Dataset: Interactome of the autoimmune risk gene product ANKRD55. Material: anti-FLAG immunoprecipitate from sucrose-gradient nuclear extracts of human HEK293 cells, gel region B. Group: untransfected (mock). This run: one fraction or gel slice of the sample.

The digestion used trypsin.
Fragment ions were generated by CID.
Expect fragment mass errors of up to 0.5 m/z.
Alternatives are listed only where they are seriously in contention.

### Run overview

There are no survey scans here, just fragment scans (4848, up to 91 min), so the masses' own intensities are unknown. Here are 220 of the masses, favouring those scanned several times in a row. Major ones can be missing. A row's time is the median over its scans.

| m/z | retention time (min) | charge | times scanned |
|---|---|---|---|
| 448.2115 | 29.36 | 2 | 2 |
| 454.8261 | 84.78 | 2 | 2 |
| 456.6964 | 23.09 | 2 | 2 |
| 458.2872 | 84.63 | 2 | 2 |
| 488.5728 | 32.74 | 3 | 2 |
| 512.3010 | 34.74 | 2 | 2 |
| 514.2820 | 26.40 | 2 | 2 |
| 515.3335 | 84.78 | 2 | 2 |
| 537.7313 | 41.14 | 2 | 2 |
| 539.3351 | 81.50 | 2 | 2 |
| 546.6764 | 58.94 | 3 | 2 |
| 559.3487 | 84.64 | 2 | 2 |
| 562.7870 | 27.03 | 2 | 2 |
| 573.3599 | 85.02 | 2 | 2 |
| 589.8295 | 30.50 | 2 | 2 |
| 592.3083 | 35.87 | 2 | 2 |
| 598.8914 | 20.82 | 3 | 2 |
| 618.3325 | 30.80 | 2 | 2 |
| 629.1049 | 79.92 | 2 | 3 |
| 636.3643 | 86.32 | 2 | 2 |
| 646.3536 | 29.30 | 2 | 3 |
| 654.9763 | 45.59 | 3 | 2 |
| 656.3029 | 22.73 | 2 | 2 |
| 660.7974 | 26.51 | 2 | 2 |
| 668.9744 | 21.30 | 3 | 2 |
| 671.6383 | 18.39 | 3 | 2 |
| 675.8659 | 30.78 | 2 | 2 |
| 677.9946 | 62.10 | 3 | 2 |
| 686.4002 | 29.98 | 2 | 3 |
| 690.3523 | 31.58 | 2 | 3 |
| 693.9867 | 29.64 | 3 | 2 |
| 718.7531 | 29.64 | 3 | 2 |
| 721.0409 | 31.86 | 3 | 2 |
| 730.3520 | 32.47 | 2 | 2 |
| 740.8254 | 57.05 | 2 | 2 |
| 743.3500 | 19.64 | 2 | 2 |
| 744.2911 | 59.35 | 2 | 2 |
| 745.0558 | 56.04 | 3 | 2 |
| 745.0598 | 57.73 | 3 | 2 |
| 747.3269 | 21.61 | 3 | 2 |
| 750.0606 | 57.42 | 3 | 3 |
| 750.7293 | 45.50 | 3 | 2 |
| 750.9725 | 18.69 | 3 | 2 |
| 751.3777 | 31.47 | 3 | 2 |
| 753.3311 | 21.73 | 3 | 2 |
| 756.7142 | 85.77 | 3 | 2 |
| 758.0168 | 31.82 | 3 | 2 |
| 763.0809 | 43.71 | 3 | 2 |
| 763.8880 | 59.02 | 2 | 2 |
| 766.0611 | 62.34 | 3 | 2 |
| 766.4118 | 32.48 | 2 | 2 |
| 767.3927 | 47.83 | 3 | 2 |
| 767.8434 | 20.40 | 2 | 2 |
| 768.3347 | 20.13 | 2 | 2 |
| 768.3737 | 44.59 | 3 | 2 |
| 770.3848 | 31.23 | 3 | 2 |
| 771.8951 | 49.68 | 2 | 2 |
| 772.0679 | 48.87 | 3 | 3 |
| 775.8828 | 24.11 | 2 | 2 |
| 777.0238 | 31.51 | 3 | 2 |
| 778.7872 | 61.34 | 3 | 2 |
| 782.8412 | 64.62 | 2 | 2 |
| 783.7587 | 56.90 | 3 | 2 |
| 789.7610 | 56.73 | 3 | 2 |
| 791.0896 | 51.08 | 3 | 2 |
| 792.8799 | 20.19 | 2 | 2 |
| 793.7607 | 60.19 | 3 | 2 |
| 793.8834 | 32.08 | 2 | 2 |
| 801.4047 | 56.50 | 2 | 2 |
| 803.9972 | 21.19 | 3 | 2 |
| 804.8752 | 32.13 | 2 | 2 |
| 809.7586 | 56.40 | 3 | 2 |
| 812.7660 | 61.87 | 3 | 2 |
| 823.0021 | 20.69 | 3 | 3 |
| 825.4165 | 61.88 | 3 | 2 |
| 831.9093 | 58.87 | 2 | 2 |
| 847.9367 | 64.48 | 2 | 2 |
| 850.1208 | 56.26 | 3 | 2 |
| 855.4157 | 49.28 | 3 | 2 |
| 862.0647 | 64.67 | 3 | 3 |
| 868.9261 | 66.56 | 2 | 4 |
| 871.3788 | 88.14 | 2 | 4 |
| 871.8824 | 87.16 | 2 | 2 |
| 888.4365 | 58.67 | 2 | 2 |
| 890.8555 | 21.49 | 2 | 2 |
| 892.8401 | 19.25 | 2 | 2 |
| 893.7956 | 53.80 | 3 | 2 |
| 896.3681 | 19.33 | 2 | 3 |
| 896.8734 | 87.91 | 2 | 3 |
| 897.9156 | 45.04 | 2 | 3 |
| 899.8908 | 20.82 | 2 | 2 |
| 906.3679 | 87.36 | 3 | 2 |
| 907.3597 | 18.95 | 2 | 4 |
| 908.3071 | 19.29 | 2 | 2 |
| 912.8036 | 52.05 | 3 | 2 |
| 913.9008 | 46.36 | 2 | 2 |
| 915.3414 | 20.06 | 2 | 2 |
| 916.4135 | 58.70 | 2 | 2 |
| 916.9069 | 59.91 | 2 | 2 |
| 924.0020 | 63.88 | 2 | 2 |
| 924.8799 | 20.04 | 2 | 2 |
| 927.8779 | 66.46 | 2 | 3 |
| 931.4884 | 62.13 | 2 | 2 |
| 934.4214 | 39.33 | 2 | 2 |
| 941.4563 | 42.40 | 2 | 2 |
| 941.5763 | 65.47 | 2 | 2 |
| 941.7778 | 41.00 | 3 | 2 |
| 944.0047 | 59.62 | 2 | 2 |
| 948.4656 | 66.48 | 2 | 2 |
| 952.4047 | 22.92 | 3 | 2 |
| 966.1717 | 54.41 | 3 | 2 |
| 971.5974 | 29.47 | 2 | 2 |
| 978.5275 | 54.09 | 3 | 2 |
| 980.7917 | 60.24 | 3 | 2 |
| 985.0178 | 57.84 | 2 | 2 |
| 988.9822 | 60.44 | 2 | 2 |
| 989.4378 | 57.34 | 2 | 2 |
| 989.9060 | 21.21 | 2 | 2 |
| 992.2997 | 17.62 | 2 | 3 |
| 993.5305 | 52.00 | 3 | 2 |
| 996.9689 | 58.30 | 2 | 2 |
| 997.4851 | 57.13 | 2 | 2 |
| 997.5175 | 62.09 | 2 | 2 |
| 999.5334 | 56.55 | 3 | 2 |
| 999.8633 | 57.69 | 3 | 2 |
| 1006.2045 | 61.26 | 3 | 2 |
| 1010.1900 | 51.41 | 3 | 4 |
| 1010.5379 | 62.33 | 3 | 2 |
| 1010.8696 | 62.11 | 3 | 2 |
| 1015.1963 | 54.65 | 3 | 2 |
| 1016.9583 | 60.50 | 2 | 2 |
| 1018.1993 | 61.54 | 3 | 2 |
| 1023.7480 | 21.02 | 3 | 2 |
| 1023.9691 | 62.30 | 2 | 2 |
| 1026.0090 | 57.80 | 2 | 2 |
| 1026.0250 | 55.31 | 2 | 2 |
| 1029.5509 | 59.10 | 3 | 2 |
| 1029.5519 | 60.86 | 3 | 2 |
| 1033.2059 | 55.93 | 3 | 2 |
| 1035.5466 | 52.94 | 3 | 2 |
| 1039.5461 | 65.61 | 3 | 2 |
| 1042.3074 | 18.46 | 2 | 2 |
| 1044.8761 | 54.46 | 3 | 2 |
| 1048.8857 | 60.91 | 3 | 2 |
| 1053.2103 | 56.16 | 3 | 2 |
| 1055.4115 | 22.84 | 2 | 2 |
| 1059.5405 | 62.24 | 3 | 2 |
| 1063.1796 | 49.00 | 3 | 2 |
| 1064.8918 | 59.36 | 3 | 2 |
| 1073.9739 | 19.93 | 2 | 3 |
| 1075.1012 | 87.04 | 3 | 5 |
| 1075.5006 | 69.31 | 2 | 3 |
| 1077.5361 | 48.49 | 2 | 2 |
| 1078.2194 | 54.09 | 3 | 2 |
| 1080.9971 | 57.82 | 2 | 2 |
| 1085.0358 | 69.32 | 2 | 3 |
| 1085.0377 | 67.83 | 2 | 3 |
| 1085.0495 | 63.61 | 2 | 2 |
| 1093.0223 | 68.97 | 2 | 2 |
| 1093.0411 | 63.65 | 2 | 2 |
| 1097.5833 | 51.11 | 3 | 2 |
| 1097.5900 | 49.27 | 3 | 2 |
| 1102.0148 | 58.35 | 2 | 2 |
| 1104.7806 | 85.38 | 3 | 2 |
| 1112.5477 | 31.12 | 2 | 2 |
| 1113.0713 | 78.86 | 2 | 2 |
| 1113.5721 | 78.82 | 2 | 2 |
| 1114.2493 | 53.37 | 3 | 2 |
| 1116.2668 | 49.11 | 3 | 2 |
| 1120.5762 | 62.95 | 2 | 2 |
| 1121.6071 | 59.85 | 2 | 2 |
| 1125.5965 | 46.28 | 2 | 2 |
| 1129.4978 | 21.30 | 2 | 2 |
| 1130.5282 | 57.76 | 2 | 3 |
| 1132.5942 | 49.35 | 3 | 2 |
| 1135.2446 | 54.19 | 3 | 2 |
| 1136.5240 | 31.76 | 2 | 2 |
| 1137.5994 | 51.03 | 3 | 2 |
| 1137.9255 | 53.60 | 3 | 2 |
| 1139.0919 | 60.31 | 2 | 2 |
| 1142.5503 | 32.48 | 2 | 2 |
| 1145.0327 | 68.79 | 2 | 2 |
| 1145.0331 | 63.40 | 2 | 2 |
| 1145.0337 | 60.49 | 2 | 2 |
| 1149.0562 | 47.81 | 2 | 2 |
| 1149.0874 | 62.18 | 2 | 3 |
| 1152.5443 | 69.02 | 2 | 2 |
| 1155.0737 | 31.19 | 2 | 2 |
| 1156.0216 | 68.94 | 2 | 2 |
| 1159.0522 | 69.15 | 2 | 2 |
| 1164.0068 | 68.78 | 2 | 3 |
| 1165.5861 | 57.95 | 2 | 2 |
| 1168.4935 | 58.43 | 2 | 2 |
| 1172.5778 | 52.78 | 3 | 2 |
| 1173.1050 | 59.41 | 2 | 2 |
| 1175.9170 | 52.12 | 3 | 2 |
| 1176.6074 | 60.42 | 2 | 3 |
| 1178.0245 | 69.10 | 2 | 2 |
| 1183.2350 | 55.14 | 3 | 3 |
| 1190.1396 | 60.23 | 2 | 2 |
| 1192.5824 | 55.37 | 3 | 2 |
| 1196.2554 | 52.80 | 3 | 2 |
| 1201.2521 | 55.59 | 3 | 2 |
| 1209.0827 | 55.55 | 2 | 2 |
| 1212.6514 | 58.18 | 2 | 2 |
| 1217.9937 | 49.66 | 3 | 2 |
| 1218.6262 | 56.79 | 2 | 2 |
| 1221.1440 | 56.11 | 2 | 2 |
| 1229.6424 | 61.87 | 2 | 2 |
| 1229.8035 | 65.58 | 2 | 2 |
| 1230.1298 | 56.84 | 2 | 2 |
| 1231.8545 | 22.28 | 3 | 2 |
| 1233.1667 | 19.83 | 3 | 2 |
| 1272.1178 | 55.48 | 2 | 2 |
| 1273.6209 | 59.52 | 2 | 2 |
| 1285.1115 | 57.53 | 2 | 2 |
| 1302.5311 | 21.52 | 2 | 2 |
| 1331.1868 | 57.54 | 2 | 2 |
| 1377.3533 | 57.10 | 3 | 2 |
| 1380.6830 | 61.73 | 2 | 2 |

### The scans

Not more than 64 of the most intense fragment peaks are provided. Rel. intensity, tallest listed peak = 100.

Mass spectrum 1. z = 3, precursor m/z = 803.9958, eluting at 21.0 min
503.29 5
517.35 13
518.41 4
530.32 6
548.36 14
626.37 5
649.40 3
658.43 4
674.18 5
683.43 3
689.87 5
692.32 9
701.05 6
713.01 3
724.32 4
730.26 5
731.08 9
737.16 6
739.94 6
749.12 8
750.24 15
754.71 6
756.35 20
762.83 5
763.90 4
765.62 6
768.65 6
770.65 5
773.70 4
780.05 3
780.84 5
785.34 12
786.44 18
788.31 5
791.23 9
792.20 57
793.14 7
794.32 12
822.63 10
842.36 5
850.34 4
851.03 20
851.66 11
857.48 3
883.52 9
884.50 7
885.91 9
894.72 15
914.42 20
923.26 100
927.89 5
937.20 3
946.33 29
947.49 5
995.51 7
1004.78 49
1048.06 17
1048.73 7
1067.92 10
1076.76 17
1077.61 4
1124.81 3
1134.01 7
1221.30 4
Assignment: GSGGGSYGSGGGGGGHGSYGSGSSSGGYR
Reliability: 99%
Peaks accounted for:
ion	m/z
y(22)++	923.26
y(23)++	1004.78
y(20)++	851.03
y(27)+++ or y(17)-H2O++	756.35
y(10)	914.42
y(24)++	1048.06
y(25)++	1076.76
y(21)++	894.72
y(18)++	794.32
y(19)++	822.63
b(9)-H2O	692.32
y(6)	626.37
y(9)	857.48

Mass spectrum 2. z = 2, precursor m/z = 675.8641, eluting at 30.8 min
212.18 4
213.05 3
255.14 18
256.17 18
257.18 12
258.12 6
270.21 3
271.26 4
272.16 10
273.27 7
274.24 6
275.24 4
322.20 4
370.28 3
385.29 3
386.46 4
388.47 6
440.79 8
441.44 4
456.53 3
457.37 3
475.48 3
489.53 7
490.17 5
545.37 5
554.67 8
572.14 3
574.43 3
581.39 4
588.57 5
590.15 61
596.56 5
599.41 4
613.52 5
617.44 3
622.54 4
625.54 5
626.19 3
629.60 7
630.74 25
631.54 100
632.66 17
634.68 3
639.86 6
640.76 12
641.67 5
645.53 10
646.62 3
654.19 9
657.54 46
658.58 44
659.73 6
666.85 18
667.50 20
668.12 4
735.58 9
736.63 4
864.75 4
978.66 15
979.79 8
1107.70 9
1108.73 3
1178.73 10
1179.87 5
Assignment: TAAENEFVTLKK
Reliability: 99%
Peaks accounted for:
ion	m/z
y(10)++	590.15
parent-H2O++	666.85
y(8)	978.66
y(10)	1178.73
y(9)	1107.70
y(6)	735.58
y(8) isotope	979.79
y(4)	489.53
y(3)	388.47
y(10) isotope	1179.87
y(11)++	625.54
y(5)	588.57
y(7)	864.75
y(2)	275.24
y(6) isotope	736.63
y(3)-H2O	370.28
y(9) isotope	1108.73

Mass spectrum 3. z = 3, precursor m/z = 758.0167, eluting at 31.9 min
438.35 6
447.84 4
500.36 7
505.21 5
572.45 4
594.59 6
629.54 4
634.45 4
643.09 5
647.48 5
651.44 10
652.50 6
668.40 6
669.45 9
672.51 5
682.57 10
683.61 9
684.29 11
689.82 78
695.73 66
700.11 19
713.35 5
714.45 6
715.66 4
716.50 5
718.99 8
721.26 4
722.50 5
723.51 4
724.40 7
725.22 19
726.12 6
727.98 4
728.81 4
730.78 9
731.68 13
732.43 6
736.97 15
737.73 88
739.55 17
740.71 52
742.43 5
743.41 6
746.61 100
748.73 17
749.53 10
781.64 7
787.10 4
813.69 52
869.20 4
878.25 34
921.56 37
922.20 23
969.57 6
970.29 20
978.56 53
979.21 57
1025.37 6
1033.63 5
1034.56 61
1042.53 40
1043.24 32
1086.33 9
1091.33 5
Assignment: TSQNSELNNM[+15.9949]QDLVEDYKK
Reliability: 99%
Peaks accounted for:
ion	m/z
b(13)++	746.61
b(12)++	689.82
y(17)+++	695.73
y(16)++	978.56
y(13)++	813.69
y(17)++	1042.53
y(15)++	921.56
y(14)++	878.25
y(11)++	700.11
y(5)	682.57
y(18)++	1086.33
y(3)	438.35
b(7)-H2O	742.43

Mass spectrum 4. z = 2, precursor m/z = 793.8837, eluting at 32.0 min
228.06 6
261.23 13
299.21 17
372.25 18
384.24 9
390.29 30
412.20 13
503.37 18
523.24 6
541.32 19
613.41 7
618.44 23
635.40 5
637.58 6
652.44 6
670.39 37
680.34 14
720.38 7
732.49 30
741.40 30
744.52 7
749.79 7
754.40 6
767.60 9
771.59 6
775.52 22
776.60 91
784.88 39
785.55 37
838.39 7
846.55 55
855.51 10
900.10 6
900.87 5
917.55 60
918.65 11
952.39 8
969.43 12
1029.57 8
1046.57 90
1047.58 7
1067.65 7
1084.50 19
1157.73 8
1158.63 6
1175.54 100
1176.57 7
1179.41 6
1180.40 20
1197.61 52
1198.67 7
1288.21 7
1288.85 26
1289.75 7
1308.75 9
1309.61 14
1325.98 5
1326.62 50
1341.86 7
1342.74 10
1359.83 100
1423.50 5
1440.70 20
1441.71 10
Assignment: VQALEEANNDLENK
Reliability: 99%
Peaks accounted for:
ion	m/z
y(12)	1359.83
y(10)	1175.54
y(9)	1046.57
y(8)	917.55
y(7)	846.55
b(11)	1197.61
b(12)	1326.62
parent-H2O++	784.88
b(6)	670.39
y(6)	732.49
y(3)	390.29
b(7)	741.40
y(11)	1288.85
y(5)	618.44
b(13)	1440.70
b(10)	1084.50
b(5)	541.32
y(3)-H2O	372.25
y(4)	503.37
b(3)	299.21
y(12)++	680.34
b(12)-NH3	1309.61
y(2)	261.23
b(4)	412.20
b(9)	969.43
y(8) isotope	918.65
b(13) isotope	1441.71
y(12)-NH3	1342.74
b(8)	855.51
a(4)	384.24
b(12)-H2O	1308.75
y(9)-NH3	1029.57
b(9)-NH3	952.39
y(10) isotope	1176.57
b(11) isotope	1198.67
y(13)++	744.52
y(11) isotope	1289.75
b(10)-NH3	1067.65
b(8)-NH3	838.39
y(9) isotope	1047.58
b(2)	228.06
b(6)-H2O	652.44
b(5)-H2O	523.24

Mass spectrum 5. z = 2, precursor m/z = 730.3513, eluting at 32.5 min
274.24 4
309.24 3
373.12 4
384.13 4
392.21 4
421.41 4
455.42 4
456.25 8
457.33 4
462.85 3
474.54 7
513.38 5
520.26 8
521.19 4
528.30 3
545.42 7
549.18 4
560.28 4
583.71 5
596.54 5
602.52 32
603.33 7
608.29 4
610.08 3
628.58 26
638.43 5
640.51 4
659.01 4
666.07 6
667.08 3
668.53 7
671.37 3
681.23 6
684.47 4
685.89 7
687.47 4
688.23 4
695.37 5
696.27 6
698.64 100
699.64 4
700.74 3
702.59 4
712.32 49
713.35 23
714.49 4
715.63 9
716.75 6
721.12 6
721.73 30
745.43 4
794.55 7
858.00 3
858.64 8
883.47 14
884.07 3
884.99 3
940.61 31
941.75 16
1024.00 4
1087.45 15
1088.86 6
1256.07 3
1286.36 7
Assignment: M[+15.9949]GPAM[+15.9949]GPALGAGIER
Reliability: 90%
Peaks accounted for:
ion	m/z
y(6)	602.52
y(10)	940.61
parent-H2O++	721.73
y(13)++	628.58
y(10) isotope	941.75
y(11)	1087.45
y(9)	883.47
y(7)	715.63
y(4)-H2O	456.25
b(5)	520.26
b(9)	858.64
y(6) isotope	603.33
y(4)	474.54
y(5)	545.42
b(4)	373.12
b(8)	745.43
a(3)	274.24
y(5)-NH3	528.30

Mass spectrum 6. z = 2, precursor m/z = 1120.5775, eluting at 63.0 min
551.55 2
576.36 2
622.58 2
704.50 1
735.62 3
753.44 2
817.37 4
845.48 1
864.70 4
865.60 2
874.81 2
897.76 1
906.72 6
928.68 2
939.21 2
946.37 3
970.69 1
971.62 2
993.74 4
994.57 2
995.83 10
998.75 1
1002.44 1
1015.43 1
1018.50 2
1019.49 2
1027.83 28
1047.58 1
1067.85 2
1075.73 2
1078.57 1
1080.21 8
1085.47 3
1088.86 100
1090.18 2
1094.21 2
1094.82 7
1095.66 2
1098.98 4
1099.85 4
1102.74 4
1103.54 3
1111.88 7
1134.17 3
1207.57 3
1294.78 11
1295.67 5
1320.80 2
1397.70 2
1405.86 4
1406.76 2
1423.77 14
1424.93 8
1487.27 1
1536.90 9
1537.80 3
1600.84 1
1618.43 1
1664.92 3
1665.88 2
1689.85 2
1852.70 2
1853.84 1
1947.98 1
Assignment: ADLEM[+15.9949]QIESLTEELAYLKK
Reliability: 99%
Peaks accounted for:
ion	m/z
y(17)++	1027.83
y(12)	1423.77
y(11)	1294.78
y(13)	1536.90
y(12) isotope	1424.93
y(9)	1094.82
y(15)++	906.72
y(11) isotope	1295.67
y(8)	993.74
b(7)	817.37
y(7)	864.70
y(12)-H2O	1405.86
y(13) isotope	1537.80
y(10)	1207.57
y(14)	1664.92
b(8)	946.37
y(6)	735.62
y(5)	622.58
y(4)	551.55
y(7) isotope	865.60
b(16)	1852.70
b(15)	1689.85
y(8) isotope	994.57
y(14) isotope	1665.88
y(9) isotope	1095.66
b(16) isotope	1853.84

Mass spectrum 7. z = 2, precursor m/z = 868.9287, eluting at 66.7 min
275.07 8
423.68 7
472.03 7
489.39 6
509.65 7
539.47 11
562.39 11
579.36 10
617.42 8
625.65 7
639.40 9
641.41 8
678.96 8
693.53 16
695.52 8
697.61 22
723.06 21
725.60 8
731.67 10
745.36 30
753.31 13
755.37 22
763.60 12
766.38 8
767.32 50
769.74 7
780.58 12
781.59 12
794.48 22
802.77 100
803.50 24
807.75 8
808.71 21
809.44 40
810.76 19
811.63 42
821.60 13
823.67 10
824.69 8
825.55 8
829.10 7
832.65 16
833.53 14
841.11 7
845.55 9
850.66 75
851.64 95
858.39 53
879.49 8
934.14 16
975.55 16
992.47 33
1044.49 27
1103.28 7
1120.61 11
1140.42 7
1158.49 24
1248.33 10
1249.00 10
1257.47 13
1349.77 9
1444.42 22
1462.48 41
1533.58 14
Assignment: VCNYVNWIQQTIAAN
Reliability: 99%
Peaks accounted for:
ion	m/z
y(8)	858.39
b(12)	1462.48
b(8)	992.47
y(7)	745.36
y(9)	1044.49
y(10)	1158.49
b(13)	1533.58
y(11)	1257.47
b(9)	1120.61
y(6)	617.42
b(7)	879.49
y(3)	275.07
y(10)-H2O	1140.42
y(5)	489.39

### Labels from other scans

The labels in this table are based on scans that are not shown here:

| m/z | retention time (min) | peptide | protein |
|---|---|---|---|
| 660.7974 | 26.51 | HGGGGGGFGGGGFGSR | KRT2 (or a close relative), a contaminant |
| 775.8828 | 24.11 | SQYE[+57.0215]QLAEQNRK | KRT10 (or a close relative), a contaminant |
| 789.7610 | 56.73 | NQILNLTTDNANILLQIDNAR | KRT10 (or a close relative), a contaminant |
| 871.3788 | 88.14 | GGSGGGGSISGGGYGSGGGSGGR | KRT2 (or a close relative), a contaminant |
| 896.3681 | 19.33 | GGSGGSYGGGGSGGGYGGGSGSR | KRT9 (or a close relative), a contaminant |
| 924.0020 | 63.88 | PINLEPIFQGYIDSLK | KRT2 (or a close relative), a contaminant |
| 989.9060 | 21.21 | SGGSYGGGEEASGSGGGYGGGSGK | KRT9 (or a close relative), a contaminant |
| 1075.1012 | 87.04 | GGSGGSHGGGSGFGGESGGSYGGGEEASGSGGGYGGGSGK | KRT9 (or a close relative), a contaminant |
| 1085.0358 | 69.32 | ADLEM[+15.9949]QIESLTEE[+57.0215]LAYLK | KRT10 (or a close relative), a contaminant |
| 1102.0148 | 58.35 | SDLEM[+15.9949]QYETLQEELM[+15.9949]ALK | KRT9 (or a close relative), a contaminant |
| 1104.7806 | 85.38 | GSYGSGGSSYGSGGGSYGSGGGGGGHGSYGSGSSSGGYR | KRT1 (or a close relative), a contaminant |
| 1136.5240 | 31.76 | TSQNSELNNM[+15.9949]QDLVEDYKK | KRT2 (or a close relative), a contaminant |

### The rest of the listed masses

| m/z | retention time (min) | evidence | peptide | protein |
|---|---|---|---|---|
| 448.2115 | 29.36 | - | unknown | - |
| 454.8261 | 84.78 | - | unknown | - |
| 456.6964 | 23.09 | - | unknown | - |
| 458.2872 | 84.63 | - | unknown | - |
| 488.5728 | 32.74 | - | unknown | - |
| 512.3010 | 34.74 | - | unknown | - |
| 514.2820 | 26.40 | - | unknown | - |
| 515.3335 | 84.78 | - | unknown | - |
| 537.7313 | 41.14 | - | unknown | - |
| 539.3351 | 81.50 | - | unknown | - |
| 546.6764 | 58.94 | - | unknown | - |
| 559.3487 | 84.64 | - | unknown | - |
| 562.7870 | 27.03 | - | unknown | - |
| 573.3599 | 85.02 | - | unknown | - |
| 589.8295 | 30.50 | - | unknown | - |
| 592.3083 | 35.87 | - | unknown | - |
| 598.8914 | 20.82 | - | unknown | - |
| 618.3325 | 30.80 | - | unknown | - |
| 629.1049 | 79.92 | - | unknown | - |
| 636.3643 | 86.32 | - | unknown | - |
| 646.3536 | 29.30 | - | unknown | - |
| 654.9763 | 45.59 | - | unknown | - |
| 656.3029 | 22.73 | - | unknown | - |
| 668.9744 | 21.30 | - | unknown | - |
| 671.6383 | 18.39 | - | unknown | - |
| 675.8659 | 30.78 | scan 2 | TAAENEFVTLKK | KRT6A (or a close relative), a contaminant |
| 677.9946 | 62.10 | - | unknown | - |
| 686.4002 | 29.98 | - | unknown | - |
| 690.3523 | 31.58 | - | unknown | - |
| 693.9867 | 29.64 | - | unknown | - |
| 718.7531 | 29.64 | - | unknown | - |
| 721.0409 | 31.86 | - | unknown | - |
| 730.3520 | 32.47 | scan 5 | M[+15.9949]GPAM[+15.9949]GPALGAGIER | HNRNPM |
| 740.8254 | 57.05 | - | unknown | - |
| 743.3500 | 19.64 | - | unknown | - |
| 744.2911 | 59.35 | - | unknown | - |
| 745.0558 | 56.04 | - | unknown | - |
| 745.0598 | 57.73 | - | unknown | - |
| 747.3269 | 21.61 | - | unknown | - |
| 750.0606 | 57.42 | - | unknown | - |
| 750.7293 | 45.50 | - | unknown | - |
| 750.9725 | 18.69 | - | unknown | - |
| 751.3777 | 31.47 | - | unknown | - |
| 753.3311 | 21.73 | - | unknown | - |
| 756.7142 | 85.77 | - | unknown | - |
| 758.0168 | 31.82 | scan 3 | TSQNSELNNM[+15.9949]QDLVEDYKK | KRT2 (or a close relative), a contaminant |
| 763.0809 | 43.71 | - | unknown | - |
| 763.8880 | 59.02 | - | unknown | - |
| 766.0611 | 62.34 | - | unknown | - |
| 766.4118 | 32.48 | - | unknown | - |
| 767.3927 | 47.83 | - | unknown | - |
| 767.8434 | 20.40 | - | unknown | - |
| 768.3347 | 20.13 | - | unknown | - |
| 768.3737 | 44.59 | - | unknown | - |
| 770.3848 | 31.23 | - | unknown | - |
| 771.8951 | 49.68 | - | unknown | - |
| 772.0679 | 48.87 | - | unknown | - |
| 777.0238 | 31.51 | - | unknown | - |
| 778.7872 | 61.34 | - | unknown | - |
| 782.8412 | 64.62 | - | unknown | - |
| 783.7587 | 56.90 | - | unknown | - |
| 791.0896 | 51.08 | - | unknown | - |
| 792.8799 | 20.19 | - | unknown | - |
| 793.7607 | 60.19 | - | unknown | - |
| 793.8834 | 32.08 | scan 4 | VQALEEANNDLENK | KRT9 (or a close relative), a contaminant |
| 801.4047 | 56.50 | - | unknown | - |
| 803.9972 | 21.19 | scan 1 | GSGGGSYGSGGGGGGHGSYGSGSSSGGYR | KRT1 (or a close relative), a contaminant |
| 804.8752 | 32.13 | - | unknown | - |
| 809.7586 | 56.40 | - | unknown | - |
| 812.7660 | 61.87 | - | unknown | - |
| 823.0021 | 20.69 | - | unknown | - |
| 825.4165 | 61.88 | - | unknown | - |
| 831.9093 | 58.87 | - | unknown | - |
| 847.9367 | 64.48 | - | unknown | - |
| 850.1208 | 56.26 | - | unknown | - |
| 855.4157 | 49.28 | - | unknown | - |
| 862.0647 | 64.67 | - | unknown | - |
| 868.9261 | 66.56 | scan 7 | VCNYVNWIQQTIAAN | Trypsin (P00761) of Sus scrofa, a contaminant |
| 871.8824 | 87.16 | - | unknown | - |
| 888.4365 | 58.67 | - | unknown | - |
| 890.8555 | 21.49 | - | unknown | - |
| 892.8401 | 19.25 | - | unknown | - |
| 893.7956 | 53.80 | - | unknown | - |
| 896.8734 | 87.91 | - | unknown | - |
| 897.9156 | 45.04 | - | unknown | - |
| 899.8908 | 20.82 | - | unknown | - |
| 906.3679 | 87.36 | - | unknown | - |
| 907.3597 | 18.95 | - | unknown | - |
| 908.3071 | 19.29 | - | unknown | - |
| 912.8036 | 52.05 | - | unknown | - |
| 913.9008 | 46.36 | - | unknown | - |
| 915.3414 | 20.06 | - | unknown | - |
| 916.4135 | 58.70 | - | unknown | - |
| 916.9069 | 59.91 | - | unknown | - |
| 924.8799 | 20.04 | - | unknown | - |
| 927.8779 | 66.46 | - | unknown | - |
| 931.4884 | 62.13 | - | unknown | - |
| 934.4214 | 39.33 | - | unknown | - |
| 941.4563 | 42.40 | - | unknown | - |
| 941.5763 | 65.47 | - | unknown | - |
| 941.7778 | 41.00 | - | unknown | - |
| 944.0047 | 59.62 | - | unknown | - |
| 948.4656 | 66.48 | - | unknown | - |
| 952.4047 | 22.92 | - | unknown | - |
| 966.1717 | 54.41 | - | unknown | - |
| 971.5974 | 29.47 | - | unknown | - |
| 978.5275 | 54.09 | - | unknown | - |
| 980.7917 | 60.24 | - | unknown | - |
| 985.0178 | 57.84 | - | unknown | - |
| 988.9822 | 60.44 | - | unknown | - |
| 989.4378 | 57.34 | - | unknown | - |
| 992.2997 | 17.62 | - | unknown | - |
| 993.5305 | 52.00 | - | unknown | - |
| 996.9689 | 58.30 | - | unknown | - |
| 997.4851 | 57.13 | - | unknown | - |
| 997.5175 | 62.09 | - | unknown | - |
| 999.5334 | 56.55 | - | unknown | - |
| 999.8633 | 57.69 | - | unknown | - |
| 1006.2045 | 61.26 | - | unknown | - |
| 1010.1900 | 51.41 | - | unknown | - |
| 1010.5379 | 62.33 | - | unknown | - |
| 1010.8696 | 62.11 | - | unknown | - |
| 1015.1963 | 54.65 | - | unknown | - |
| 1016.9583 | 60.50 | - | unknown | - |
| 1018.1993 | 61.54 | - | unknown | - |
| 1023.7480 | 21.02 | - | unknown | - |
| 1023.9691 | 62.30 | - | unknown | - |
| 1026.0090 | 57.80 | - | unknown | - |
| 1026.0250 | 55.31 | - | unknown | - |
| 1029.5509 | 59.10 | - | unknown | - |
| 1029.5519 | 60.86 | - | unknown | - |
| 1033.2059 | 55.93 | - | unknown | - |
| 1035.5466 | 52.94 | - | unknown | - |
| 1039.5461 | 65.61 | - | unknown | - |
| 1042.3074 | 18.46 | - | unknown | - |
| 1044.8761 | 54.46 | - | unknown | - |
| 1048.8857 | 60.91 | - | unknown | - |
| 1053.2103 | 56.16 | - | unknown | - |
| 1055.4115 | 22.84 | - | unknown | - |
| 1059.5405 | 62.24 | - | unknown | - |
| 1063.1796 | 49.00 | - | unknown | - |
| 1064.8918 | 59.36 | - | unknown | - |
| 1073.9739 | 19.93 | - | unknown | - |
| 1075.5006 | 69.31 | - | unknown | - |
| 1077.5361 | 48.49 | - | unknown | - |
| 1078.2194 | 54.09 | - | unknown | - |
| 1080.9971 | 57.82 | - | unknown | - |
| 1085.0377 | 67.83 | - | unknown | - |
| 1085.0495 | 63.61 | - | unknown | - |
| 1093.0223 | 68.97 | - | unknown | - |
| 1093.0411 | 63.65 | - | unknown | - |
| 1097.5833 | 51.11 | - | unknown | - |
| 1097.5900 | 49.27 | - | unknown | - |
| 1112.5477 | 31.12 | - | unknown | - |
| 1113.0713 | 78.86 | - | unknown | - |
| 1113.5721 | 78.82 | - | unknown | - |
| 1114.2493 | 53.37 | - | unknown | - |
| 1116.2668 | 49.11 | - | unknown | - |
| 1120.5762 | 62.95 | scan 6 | ADLEM[+15.9949]QIESLTEELAYLKK | KRT10 (or a close relative), a contaminant |
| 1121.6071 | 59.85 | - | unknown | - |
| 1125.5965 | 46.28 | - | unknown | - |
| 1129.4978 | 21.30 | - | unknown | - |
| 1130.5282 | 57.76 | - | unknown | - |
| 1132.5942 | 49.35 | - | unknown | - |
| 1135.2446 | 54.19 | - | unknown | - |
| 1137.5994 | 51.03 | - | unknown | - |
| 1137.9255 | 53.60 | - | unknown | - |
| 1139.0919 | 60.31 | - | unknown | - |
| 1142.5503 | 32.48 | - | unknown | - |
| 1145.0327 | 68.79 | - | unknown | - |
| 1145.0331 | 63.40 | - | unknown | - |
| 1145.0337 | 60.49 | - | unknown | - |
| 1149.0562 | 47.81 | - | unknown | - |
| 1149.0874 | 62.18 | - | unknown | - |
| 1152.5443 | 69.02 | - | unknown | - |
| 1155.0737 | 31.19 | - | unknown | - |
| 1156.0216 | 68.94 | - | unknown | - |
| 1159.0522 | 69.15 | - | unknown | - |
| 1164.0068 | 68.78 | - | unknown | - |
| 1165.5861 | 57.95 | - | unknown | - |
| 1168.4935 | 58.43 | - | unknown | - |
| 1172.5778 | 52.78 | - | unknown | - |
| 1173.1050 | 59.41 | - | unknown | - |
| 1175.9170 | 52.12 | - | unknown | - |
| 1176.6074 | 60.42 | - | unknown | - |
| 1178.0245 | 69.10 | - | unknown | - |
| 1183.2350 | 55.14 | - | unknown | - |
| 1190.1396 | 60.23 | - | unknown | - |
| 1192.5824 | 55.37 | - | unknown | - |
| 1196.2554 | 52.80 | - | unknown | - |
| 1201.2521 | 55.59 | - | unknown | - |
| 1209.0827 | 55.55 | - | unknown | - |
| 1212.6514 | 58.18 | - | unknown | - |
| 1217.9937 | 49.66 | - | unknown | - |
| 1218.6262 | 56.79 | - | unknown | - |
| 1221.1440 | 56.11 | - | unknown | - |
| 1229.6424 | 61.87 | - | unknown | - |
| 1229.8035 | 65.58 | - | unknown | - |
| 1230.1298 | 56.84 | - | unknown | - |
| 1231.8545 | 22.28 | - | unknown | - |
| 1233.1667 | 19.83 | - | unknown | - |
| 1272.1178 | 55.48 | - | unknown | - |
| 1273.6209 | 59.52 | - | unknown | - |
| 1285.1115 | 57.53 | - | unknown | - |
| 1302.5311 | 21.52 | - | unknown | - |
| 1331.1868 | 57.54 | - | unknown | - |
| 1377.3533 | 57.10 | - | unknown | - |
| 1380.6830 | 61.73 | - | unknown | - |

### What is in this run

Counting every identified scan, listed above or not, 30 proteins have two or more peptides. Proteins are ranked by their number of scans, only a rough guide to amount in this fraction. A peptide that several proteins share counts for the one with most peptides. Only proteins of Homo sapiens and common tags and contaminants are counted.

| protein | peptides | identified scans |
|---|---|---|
| Keratin, type II cytoskeletal 1 (KRT1, P04264), a common contaminant | 38 | 73 |
| Keratin, type I cytoskeletal 10 (KRT10, P13645), a common contaminant | 32 | 64 |
| Trypsin (P00761, Sus scrofa), a common contaminant | 19 | 63 |
| Keratin, type I cytoskeletal 9 (KRT9, P35527), a common contaminant | 27 | 50 |
| Keratin, type II cytoskeletal 2 epidermal (KRT2, P35908), a common contaminant | 30 | 47 |
| Keratin, type I cytoskeletal 14 (KRT14, P02533), a common contaminant | 14 | 18 |
| Keratin, type II cytoskeletal 5 (KRT5, P13647), a common contaminant | 15 | 17 |
| Lamin-B1 (LMNB1, P20700) | 12 | 12 |
| Lamin-B2 (LMNB2, Q03252) | 10 | 11 |
| Keratin, type II cytoskeletal 6A (KRT6A, P02538), a common contaminant | 9 | 10 |
| Albumin (ALB, P02769, Bos taurus), a common contaminant | 8 | 10 |
| Keratin, type I cytoskeletal 16 (KRT16, P08779), a common contaminant | 5 | 6 |
| Actin, cytoplasmic 2 (ACTG1, P63261) (or a close relative) | 5 | 5 |
| Desmoplakin (DSP, P15924) | 5 | 5 |
| Heterogeneous nuclear ribonucleoprotein M (HNRNPM, P52272) | 4 | 5 |
| Vimentin (VIM, P08670) | 4 | 4 |
| Filaggrin-2 (FLG2, Q5D862), a common contaminant | 4 | 4 |
| Keratin, type II cuticular Hb5 (KRT85, P78386), a common contaminant | 3 | 3 |
| Heat shock 70 kDa protein 1A (HSPA1A, P0DMV8) | 3 | 3 |
| Arginase-1 (ARG1, P05089) | 3 | 3 |
| Prelamin-A/C (LMNA, P02545) | 2 | 3 |
| ATP-dependent RNA helicase DDX39A (DDX39A, O00148) (or a close relative) | 2 | 2 |
| Histone H4 (H4C1, P62805) | 2 | 2 |
| Desmocollin-1 (DSC1, Q08554), a common contaminant | 2 | 2 |
| Elongation factor 1-alpha 1 (EEF1A1, P68104) (or a close relative) | 2 | 2 |
| Junction plakoglobin (JUP, P14923) | 2 | 2 |
| Cystatin-A (CSTA, P01040) | 2 | 2 |
| Protein S100-A8 (S100A8, P05109) | 2 | 2 |
| Hornerin (HRNR, Q86YZ3), a common contaminant | 2 | 2 |
| Keratin, type II cytoskeletal 1b (KRT77, Q7Z794), a common contaminant | 2 | 2 |